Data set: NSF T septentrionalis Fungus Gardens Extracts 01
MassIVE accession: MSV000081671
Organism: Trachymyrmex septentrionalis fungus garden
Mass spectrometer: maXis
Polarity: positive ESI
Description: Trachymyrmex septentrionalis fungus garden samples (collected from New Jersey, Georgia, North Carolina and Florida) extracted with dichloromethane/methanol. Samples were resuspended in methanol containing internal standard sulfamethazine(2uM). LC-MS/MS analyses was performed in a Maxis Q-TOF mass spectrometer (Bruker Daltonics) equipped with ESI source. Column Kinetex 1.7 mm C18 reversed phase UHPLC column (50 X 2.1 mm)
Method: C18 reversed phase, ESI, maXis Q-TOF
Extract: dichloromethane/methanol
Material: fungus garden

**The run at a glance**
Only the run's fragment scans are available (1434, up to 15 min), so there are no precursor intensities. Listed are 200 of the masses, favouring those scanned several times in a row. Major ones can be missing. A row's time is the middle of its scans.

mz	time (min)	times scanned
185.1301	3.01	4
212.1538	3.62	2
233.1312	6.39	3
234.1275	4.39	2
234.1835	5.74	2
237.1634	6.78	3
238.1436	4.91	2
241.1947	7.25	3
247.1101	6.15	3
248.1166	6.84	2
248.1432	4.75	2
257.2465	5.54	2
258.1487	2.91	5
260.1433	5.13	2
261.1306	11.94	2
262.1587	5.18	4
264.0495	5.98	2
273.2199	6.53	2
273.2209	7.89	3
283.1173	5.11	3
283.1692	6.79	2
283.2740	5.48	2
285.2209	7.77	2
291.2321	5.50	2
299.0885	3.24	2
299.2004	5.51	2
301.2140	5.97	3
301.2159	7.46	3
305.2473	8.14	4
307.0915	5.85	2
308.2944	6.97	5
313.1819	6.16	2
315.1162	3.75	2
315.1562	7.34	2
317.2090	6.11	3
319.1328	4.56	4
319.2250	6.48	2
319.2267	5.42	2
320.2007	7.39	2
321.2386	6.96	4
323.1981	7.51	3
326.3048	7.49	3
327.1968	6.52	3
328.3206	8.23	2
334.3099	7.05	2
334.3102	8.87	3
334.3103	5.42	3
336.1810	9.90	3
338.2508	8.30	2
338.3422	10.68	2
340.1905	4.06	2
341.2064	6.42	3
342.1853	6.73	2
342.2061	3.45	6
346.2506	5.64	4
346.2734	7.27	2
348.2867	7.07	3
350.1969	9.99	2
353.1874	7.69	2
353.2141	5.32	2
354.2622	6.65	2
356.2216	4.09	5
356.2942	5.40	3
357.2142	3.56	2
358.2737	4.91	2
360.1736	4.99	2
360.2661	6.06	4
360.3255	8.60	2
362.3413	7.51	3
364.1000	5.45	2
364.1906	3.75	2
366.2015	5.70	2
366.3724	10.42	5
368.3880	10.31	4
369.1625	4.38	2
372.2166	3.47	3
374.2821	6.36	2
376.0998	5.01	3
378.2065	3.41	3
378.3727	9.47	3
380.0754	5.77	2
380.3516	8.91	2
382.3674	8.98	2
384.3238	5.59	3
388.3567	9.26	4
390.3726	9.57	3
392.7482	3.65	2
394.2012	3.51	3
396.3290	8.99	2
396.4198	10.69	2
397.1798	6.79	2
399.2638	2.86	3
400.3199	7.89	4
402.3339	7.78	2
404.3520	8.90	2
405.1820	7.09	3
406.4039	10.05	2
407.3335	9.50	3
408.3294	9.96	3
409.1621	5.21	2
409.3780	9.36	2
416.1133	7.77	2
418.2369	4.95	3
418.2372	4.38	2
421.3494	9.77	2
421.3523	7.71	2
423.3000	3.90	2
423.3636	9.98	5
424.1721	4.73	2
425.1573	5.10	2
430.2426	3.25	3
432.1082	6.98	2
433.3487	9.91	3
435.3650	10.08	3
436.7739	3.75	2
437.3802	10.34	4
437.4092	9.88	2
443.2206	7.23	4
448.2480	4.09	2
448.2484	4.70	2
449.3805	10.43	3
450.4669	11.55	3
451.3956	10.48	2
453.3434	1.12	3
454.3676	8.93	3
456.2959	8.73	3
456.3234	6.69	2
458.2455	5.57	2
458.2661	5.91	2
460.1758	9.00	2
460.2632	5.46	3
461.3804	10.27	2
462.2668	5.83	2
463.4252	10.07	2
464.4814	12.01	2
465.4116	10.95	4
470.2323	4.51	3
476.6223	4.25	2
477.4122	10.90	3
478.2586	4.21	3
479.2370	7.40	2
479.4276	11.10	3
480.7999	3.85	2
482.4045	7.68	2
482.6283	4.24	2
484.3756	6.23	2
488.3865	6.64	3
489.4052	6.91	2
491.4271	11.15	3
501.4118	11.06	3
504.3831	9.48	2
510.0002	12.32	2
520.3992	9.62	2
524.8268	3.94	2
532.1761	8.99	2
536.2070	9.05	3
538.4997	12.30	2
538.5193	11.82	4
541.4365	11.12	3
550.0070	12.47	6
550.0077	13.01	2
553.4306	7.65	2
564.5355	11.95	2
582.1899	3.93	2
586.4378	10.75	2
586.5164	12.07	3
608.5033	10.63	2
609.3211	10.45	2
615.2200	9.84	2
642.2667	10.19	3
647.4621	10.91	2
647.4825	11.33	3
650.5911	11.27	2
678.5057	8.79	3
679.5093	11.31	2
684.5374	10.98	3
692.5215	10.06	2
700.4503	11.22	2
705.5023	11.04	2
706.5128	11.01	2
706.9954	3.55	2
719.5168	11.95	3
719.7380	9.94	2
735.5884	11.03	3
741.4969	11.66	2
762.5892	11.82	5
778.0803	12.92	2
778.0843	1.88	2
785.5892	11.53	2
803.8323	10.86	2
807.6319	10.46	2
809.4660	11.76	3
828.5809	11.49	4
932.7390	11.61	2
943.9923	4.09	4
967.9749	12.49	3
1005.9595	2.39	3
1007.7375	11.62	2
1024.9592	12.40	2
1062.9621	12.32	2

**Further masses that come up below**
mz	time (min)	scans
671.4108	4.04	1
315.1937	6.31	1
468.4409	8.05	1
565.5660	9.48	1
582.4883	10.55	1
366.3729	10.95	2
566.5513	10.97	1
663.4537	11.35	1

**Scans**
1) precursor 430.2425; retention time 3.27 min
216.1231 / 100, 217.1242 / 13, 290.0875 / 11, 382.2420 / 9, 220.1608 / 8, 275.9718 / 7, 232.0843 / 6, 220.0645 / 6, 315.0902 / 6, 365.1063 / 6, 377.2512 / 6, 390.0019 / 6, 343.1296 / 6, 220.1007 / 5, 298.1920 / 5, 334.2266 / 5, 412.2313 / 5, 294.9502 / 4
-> Tentatively COC(=O)CCC(=O)OCCN1C(C)(C)CC(OC(=O)CCC(=O)OC)CC1(C)C (C21H35NO8, [M+H]+). A better scan would help confirm this. Confidence 0.60.
Structure candidates for C21H35NO8 [M+H]+, most likely first:
COC(=O)CCC(=O)OCCN1C(C)(C)CC(OC(=O)CCC(=O)OC)CC1(C)C, p=0.60
none of these, p=0.40
Peaks:
216.1231 C10H18NO4+
290.0875 C11H16NO8+ (loss of C10H20)
412.2313 C21H34NO7+ (loss of H2O)

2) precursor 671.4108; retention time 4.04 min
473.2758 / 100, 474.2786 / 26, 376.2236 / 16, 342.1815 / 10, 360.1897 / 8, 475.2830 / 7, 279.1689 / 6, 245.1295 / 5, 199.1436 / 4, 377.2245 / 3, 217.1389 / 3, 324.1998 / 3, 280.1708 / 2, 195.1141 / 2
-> [M+H]+ of C35H54N6O7; a weak lead is CC(C)CC(NC(=O)C(Cc1ccccc1)NC(=O)C1CCCN1C(=O)C1CCCN1C(=O)C(NC(=O)C(N)C(C)C)C(C)C)C(=O)O or something close to it. Confidence 0.58.
Peaks:
342.1815 C19H24N3O3+
376.2236 C20H30N3O4+
473.2758 C25H37N4O5+ (loss of C10H18N2O2)

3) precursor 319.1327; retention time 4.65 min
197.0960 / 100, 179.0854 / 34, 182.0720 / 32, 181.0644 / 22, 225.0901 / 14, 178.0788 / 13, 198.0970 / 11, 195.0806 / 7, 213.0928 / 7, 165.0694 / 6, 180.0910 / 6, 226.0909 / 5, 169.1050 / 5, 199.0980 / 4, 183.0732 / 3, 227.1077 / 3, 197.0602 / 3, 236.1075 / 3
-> C21H19O3+; most likely C21H18O3 as [M+H]+. No structure assigned. Confidence 0.86.
Structure candidates for C21H18O3 [M+H]+, most likely first:
[4-[1-(4-hydroxyphenyl)-1-phenylethyl]phenyl] formate, CC(c1ccccc1)(c1ccc(O)cc1)c1ccc(OC=O)cc1, p=0.11
none of these, p=0.89
Peaks:
165.0694 C13H9+ (loss of C8H10O3)
179.0854 C14H11+ (loss of C7H8O3)
181.0644 C13H9O+ (loss of C8H10O2)
182.0720 C13H10O+•
195.0806 C14H11O+ (loss of C7H8O2)
197.0960 C14H13O+ (loss of C7H6O2)
225.0901 C15H13O2+ (loss of C6H6O)

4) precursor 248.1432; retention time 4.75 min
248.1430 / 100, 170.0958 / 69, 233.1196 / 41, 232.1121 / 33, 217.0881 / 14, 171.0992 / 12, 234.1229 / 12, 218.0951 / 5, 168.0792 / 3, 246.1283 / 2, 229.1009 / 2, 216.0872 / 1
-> C18H18N+; most likely C18H17N as [M+H]+. No structure assigned. Confidence 0.98.
Peaks:
170.0958 C12H12N+ (loss of C6H6)
232.1121 C17H14N+ (loss of CH4)
233.1196 C17H15N+•
248.1430 C18H18N+ (precursor)

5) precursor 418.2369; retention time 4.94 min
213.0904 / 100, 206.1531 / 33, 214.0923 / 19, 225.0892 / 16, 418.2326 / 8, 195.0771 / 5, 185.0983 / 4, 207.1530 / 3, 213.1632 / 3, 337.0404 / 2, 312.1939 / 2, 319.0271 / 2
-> C27H32NO3+; most likely C27H31NO3 as [M+H]+. No structure assigned. A better scan would help confirm this. Confidence 0.74.
Structure candidates for C27H31NO3 [M+H]+, most likely first:
COCc1ccc(C(Cc2ccncc2)c2ccc(OC)c(OC3CCCC3)c2)cc1, p=0.21
none of these, p=0.79
Peaks:
206.1531 C13H20NO+
213.0904 C14H13O2+
418.2326 C27H32NO3+ (precursor)

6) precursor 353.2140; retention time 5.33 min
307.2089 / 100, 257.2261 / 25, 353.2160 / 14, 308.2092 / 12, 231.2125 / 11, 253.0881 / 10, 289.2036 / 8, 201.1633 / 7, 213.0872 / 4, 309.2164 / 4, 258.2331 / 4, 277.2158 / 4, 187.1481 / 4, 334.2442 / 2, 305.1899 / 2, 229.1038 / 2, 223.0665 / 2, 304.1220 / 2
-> Tentatively 2-(3,5-ditert-butyl-4-hydroxyphenyl)sulfanylhexanoic acid, CCCCC(Sc1cc(C(C)(C)C)c(O)c(C(C)(C)C)c1)C(=O)O (C20H32O3S, [M+H]+). A better scan would help confirm this. Confidence 0.54.
Structure candidates for C20H32O3S [M+H]+, most likely first:
2-(3,5-ditert-butyl-4-hydroxyphenyl)sulfanylhexanoic acid, CCCCC(Sc1cc(C(C)(C)C)c(O)c(C(C)(C)C)c1)C(=O)O, p=0.54
none of these, p=0.46
Peaks:
201.1633 C15H21+ (loss of C5H12O3S)
253.0881 C13H17O3S+ (loss of C7H16)
257.2261 C19H29+ (loss of CH4O3S)
307.2089 C19H31OS+ (loss of CH2O2)
353.2160 C20H33O3S+ (precursor)

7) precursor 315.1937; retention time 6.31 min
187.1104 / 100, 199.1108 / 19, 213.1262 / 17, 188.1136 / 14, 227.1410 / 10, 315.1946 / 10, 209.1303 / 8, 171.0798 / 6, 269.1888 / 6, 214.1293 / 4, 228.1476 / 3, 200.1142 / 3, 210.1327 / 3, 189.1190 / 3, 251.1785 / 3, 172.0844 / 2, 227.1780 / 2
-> [M+H]+ of 1,4a-dimethyl-9-oxo-7-propan-2-yl-3,4,10,10a-tetrahydro-2H-phenanthrene-1-carboxylic acid (C20H26O3); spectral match. CC(C)c1ccc2c(c1)C(=O)CC1C(C)(C(=O)O)CCCC21C.
Peaks:
171.0798 C12H11O+ (loss of C8H16O2)
199.1108 C14H15O+ (loss of C6H12O2)
213.1262 C15H17O+ (loss of C5H10O2)
251.1785 C19H23+ (loss of CH2O2 + H2O)
269.1888 C19H25O+ (loss of CH2O2)
315.1946 C20H27O3+ (precursor)

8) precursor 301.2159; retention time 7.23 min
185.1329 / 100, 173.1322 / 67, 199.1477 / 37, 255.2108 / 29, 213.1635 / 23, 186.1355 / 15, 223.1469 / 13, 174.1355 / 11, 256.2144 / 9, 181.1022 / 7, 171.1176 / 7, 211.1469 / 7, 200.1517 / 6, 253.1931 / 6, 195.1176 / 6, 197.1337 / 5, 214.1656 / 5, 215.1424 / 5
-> C20H29O2+; most likely C20H28O2 as [M+H]+. No structure assigned. Confidence 0.98.
Structure candidates for C20H28O2 [M+H]+, most likely first:
dehydroabietic acid, CC(C)c1ccc2c(c1)CCC1C(C)(C(=O)O)CCCC21C, p=0.12
CC(C)c1ccc2c(c1)CC(O)C1C(C)(C=O)CCCC21C, p=0.04
CC(C)c1ccc2c(c1)CCC1C2(C)CCC(O)C1(C)C=O, p=0.04
none of these, p=0.80
Peaks:
171.1176 C13H15+ (loss of C7H14O2)
173.1322 C13H17+ (loss of C7H12O2)
185.1329 C14H17+ (loss of C6H12O2)
199.1477 C15H19+ (loss of C5H10O2)
213.1635 C16H21+ (loss of C4H8O2)
215.1424 C15H19O+ (loss of C5H10O)
223.1469 C17H19+
255.2108 C19H27+ (loss of CH2O2)

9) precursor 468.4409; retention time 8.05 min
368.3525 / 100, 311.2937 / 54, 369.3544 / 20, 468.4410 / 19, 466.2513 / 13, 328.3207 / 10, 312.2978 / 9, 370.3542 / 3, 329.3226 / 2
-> [M+H]+ of C29H57NO3; a weak lead is CCCCCCCCCCCCCCCCCC(=O)OCCN1C(C)(C)CC(O)CC1(C)C or something close to it. Confidence 0.62.
Peaks:
311.2937 C20H39O2+ (loss of C9H19NO)
328.3207 C20H42NO2+ (loss of C9H16O)
368.3525 C23H46NO2+ (loss of C6H12O)
468.4410 C29H58NO3+ (precursor)

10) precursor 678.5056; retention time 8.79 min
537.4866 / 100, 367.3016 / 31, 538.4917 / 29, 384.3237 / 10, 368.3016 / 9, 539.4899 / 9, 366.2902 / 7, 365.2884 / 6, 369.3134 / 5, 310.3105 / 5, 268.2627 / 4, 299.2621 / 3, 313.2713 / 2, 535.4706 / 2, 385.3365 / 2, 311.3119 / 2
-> Lipid: PE 31:0 (C36H72NO8P, [M+H]+).
Peaks:
268.2627 C17H34NO+
310.3105 C20H40NO+
369.3134 C26H41O+
537.4866 C34H65O4+ (loss of C2H8NO4P)

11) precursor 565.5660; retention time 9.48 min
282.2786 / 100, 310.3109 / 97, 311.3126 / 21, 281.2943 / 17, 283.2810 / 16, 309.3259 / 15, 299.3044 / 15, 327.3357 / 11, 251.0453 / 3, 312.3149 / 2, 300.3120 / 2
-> Likely N-[2-(hexadecanoylamino)ethyl]octadecanamide, CCCCCCCCCCCCCCCCCC(=O)NCCNC(=O)CCCCCCCCCCCCCCC or a close isomer (C36H72N2O2, [M+H]+). Confidence 0.73. Class: Fatty Acyls.
Peaks:
281.2943 C18H37N2+
282.2786 C18H36NO+
299.3044 C18H39N2O+
309.3259 C20H41N2+
310.3109 C20H40NO+
327.3357 C20H43N2O+

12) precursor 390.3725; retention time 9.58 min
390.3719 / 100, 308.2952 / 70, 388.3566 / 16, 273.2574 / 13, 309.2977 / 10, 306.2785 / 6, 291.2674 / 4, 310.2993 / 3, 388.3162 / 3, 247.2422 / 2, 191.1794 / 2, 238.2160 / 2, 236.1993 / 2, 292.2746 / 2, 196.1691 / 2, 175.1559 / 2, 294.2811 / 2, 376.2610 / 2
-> C26H48NO+; most likely C26H47NO as [M+H]+. No structure assigned. Confidence 0.88.
Peaks:
273.2574 C20H33+ (loss of C6H15NO)
291.2674 C20H35O+ (loss of C6H13N)
306.2785 C20H36NO+ (loss of C6H12)
308.2952 C20H38NO+ (loss of C6H10)
390.3719 C26H48NO+ (precursor)

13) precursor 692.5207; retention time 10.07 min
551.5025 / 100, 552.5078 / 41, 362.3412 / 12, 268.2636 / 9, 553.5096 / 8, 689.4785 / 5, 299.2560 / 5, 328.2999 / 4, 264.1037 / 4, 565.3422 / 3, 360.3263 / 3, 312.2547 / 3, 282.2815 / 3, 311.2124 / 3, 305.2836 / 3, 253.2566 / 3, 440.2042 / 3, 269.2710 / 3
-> PE 32:0, C37H74NO8P, [M+H]+; phosphatidylethanolamine by its class-specific fragments. Only the total of carbons and double bonds is known.
Peaks:
268.2636 C17H34NO+
328.2999 C23H38N+
362.3412 C24H44NO+
551.5025 C35H67O4+ (loss of C2H8NO4P)

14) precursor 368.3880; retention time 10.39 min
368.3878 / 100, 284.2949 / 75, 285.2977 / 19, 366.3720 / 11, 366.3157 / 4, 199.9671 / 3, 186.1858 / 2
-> C24H50NO+; most likely C24H49NO as [M+H]+. No structure assigned. Confidence 0.97.
Structure candidates for C24H49NO [M+H]+, most likely first:
N-hexyloctadecanamide, CCCCCCCCCCCCCCCCCC(=O)NCCCCCC, p=0.20
none of these, p=0.80
Peaks:
284.2949 C18H38NO+ (loss of C6H12)
368.3878 C24H50NO+ (precursor)

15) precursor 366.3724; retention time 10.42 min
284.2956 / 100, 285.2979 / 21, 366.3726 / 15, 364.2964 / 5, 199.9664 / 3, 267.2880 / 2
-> C24H48NO+; most likely C24H47NO as [M+H]+. No structure assigned. A better scan would help confirm this. Confidence 0.84.
Structure candidates for C24H47NO [M+H]+, most likely first:
N-cyclohexyloctadecanamide, CCCCCCCCCCCCCCCCCC(=O)NC1CCCCC1, p=0.23
none of these, p=0.77
Peaks:
284.2956 C18H38NO+ (loss of C6H10)
366.3726 C24H48NO+ (precursor)

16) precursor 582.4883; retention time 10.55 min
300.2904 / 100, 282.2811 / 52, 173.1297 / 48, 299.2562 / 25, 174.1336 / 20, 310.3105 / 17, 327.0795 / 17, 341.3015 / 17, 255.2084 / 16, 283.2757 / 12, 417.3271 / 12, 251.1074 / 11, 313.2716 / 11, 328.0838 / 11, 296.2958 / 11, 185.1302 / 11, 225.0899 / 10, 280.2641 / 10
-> Tentatively the lipid Cer 38:6;O3 (C38H65NO4, [M+H-H2O]+).

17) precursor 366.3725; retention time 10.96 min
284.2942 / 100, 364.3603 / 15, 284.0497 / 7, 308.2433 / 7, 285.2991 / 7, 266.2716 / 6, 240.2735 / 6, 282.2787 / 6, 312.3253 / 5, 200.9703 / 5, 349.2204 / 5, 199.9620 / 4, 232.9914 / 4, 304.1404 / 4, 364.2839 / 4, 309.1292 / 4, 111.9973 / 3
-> Likely N-cyclohexyloctadecanamide, CCCCCCCCCCCCCCCCCC(=O)NC1CCCCC1 or a close isomer (C24H47NO, [M+H]+). A better scan would help confirm this. Confidence 0.73.
Peaks:
282.2787 C18H36NO+ (loss of C6H12)
284.2942 C18H38NO+ (loss of C6H10)
312.3253 C20H42NO+ (loss of C4H6)

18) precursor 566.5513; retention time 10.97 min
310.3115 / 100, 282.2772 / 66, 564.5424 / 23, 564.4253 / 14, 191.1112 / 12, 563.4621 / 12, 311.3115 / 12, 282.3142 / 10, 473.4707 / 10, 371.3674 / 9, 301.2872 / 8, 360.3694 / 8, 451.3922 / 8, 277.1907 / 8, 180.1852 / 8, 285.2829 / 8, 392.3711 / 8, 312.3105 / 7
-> Tentatively the lipid Cer 36:1;O2 (C36H71NO3, [M+H]+).

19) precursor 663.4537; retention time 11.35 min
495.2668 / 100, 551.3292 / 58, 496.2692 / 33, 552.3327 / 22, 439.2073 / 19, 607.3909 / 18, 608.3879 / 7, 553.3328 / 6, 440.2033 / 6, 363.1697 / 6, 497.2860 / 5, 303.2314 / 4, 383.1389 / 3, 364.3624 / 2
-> Putatively Tris(2,4-di-tert-butylphenyl)phosphate (C42H63O4P, [M+H]+): CC(C)(C)c1ccc(OP(=O)(Oc2ccc(C(C)(C)C)cc2C(C)(C)C)Oc2ccc(C(C)(C)C)cc2C(C)(C)C)c(C(C)(C)C)c1.
Peaks:
383.1389 C22H24O4P+
495.2668 C30H40O4P+ (loss of C12H24)
551.3292 C34H48O4P+ (loss of C8H16)
607.3909 C38H56O4P+ (loss of C4H8)

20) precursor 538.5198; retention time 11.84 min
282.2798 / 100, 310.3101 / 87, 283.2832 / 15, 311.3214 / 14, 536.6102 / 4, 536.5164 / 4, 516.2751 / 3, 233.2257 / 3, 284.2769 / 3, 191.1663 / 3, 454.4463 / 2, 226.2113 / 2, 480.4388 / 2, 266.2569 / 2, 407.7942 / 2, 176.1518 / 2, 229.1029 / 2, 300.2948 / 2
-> C34H68NO3+; most likely C34H67NO3 as [M+H]+. No structure assigned. Confidence 0.93.
Peaks:
282.2798 C18H36NO+
310.3101 C20H40NO+

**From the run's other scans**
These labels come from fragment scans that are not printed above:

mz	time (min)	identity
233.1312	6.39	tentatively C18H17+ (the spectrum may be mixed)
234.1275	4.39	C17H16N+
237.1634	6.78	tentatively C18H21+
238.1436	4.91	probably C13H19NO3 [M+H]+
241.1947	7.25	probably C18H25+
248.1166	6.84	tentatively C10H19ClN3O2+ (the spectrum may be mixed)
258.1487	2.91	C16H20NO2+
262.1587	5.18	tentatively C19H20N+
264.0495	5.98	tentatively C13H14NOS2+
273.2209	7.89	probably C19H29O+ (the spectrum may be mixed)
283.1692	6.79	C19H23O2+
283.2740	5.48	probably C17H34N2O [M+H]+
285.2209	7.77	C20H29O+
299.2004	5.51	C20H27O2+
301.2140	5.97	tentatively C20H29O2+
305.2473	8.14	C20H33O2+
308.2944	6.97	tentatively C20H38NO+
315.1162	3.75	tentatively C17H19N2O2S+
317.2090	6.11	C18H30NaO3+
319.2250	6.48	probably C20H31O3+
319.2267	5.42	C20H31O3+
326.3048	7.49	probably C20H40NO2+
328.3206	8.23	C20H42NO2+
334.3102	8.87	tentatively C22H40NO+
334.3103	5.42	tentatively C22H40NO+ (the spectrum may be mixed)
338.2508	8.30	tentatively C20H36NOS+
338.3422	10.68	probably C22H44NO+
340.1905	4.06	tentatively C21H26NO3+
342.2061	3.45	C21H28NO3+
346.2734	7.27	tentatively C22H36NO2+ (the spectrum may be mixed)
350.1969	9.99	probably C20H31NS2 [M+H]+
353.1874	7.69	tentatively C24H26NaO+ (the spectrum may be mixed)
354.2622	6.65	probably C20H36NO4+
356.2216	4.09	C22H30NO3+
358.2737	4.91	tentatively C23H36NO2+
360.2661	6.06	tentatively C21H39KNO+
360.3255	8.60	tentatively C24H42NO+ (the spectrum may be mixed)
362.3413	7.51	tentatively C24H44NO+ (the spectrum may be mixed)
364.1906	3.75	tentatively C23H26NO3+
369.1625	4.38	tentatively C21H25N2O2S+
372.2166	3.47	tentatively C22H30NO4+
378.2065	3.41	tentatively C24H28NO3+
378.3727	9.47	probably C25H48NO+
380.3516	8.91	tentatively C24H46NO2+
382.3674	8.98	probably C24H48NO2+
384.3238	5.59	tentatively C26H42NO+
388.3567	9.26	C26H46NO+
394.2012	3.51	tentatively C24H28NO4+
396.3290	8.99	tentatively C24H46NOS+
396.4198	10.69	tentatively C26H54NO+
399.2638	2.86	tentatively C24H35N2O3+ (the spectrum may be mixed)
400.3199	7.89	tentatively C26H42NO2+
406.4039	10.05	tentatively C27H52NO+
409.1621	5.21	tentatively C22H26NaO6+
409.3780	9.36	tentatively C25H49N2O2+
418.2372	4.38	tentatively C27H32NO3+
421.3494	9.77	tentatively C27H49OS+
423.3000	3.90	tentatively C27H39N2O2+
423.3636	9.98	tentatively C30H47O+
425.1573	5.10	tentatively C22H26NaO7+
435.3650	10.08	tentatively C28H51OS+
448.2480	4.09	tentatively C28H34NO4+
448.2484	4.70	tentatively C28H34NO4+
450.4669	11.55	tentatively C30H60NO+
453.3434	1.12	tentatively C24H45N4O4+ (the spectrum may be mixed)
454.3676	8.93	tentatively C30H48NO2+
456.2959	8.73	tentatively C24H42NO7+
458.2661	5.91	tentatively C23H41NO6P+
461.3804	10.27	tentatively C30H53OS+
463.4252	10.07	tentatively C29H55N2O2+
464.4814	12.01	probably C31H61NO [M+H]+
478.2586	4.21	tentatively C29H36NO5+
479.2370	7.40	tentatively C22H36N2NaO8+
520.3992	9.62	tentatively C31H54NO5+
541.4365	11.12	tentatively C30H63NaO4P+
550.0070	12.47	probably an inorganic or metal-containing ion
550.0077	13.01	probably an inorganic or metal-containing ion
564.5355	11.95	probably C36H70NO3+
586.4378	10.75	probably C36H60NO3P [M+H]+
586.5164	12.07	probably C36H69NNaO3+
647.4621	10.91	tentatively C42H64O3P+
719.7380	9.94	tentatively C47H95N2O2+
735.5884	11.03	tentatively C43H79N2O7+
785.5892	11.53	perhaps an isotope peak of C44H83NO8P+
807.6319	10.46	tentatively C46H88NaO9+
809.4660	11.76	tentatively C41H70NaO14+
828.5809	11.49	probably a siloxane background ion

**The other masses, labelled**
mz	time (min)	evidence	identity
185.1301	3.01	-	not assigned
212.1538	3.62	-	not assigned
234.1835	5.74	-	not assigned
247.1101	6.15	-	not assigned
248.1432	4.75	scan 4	probably C18H17N [M+H]+
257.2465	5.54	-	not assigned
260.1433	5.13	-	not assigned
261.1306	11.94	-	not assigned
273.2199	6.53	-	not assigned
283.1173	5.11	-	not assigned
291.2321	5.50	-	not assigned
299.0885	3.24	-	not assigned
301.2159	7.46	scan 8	probably C20H28O2 [M+H]+
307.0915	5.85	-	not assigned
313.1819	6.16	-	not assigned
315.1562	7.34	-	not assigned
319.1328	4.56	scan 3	probably C21H18O3 [M+H]+
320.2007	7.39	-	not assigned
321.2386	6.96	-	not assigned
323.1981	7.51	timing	probably [M+Na]+ of the molecule that gives 301.2159 (C20H28O2)
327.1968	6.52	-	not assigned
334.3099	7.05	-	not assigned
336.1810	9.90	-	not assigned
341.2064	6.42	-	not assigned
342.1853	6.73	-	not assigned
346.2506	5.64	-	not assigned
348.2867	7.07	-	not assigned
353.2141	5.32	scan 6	tentatively 2-(3,5-ditert-butyl-4-hydroxyphenyl)sulfanylhexanoic acid, C20H32O3S [M+H]+
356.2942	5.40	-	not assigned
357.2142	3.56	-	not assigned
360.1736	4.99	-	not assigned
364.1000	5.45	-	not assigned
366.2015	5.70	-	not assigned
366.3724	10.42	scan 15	probably C24H47NO [M+H]+
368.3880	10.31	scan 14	probably C24H49NO [M+H]+
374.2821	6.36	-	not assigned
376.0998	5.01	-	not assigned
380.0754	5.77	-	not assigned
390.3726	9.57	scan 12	probably C26H47NO [M+H]+
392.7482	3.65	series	likely a PEG-type polymer or detergent, one of a series with steps of C2H4O
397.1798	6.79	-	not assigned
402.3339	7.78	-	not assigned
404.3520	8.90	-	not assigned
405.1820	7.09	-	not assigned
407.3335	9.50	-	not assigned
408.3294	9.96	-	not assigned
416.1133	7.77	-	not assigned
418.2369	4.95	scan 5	probably C27H31NO3 [M+H]+
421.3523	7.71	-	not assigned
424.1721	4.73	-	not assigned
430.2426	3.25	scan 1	tentatively COC(=O)CCC(=O)OCCN1C(C)(C)CC(OC(=O)CCC(=O)OC)CC1(C)C, C21H35NO8 [M+H]+, usually a lab contaminant
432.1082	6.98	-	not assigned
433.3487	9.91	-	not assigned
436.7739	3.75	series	likely a PEG-type polymer or detergent, one of a series with steps of C2H4O
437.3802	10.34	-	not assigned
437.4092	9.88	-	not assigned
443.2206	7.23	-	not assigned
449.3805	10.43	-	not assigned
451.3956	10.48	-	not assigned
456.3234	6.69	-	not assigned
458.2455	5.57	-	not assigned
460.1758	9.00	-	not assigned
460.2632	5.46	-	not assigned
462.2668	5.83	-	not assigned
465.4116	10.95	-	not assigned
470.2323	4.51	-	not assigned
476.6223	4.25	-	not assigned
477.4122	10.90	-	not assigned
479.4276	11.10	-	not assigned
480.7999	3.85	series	likely a PEG-type polymer or detergent, one of a series with steps of C2H4O
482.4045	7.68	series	likely a PEG-type polymer or detergent, one of a series with steps of C2H4O
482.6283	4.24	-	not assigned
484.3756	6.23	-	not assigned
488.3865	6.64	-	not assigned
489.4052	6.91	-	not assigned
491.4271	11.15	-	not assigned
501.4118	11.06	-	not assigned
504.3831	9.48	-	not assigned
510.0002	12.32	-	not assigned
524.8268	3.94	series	likely a PEG-type polymer or detergent, one of a series with steps of C2H4O
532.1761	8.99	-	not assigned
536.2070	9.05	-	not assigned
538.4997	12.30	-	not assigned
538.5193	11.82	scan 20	probably C34H67NO3 [M+H]+
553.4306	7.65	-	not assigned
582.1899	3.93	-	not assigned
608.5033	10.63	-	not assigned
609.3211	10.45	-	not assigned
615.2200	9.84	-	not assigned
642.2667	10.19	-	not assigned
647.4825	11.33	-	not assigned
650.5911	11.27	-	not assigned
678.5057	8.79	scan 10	PE 31:0, C36H72NO8P [M+H]+
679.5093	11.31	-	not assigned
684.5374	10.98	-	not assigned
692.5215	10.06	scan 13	PE 32:0, C37H74NO8P [M+H]+
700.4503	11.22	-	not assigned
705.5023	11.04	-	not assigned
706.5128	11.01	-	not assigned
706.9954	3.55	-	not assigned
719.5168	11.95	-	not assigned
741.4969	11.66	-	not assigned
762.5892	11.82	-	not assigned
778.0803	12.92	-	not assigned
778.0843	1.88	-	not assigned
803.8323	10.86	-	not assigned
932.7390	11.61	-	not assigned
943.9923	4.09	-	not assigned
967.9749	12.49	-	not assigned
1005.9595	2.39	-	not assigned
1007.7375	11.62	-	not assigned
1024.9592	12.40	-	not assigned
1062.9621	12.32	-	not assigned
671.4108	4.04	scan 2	tentatively CC(C)CC(NC(=O)C(Cc1ccccc1)NC(=O)C1CCCN1C(=O)C1CCCN1C(=O)C(NC(=O)C(N)C(C)C)C(C)C)C(=O)O or an isomer, C35H54N6O7 [M+H]+
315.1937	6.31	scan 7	putatively 1,4a-dimethyl-9-oxo-7-propan-2-yl-3,4,10,10a-tetrahydro-2H-phenanthrene-1-carboxylic acid, C20H26O3 [M+H]+
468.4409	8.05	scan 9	tentatively CCCCCCCCCCCCCCCCCC(=O)OCCN1C(C)(C)CC(O)CC1(C)C or an isomer, C29H57NO3 [M+H]+, usually a lab contaminant
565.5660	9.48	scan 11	likely N-[2-(hexadecanoylamino)ethyl]octadecanamide or an isomer, C36H72N2O2 [M+H]+, usually a lab contaminant
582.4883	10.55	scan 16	tentatively Cer 38:6;O3, C38H65NO4 [M+H-H2O]+
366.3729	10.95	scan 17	likely N-cyclohexyloctadecanamide or an isomer, C24H47NO [M+H]+, usually a lab contaminant
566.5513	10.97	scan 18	tentatively Cer 36:1;O2, C36H71NO3 [M+H]+
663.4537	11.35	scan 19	putatively Tris(2,4-di-tert-butylphenyl)phosphate, C42H63O4P [M+H]+, usually a lab contaminant

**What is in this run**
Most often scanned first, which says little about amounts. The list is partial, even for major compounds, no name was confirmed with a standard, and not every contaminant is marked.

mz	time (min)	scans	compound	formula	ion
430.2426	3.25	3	tentatively COC(=O)CCC(=O)OCCN1C(C)(C)CC(OC(=O)CCC(=O)OC)CC1(C)C, usually a lab contaminant	C21H35NO8	[M+H]+
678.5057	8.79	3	PE 31:0	C36H72NO8P	[M+H]+
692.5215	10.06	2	PE 32:0	C37H74NO8P	[M+H]+
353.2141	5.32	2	tentatively 2-(3,5-ditert-butyl-4-hydroxyphenyl)sulfanylhexanoic acid	C20H32O3S	[M+H]+
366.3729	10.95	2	likely N-cyclohexyloctadecanamide or an isomer, usually a lab contaminant	C24H47NO	[M+H]+
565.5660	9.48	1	likely N-[2-(hexadecanoylamino)ethyl]octadecanamide or an isomer, usually a lab contaminant	C36H72N2O2	[M+H]+
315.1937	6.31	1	putatively 1,4a-dimethyl-9-oxo-7-propan-2-yl-3,4,10,10a-tetrahydro-2H-phenanthrene-1-carboxylic acid	C20H26O3	[M+H]+
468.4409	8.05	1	tentatively CCCCCCCCCCCCCCCCCC(=O)OCCN1C(C)(C)CC(O)CC1(C)C or an isomer, usually a lab contaminant	C29H57NO3	[M+H]+
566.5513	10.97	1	tentatively Cer 36:1;O2	C36H71NO3	[M+H]+
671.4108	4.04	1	tentatively CC(C)CC(NC(=O)C(Cc1ccccc1)NC(=O)C1CCCN1C(=O)C1CCCN1C(=O)C(NC(=O)C(N)C(C)C)C(C)C)C(=O)O or an isomer	C35H54N6O7	[M+H]+
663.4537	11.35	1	putatively Tris(2,4-di-tert-butylphenyl)phosphate, usually a lab contaminant	C42H63O4P	[M+H]+
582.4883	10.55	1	tentatively Cer 38:6;O3	C38H65NO4	[M+H-H2O]+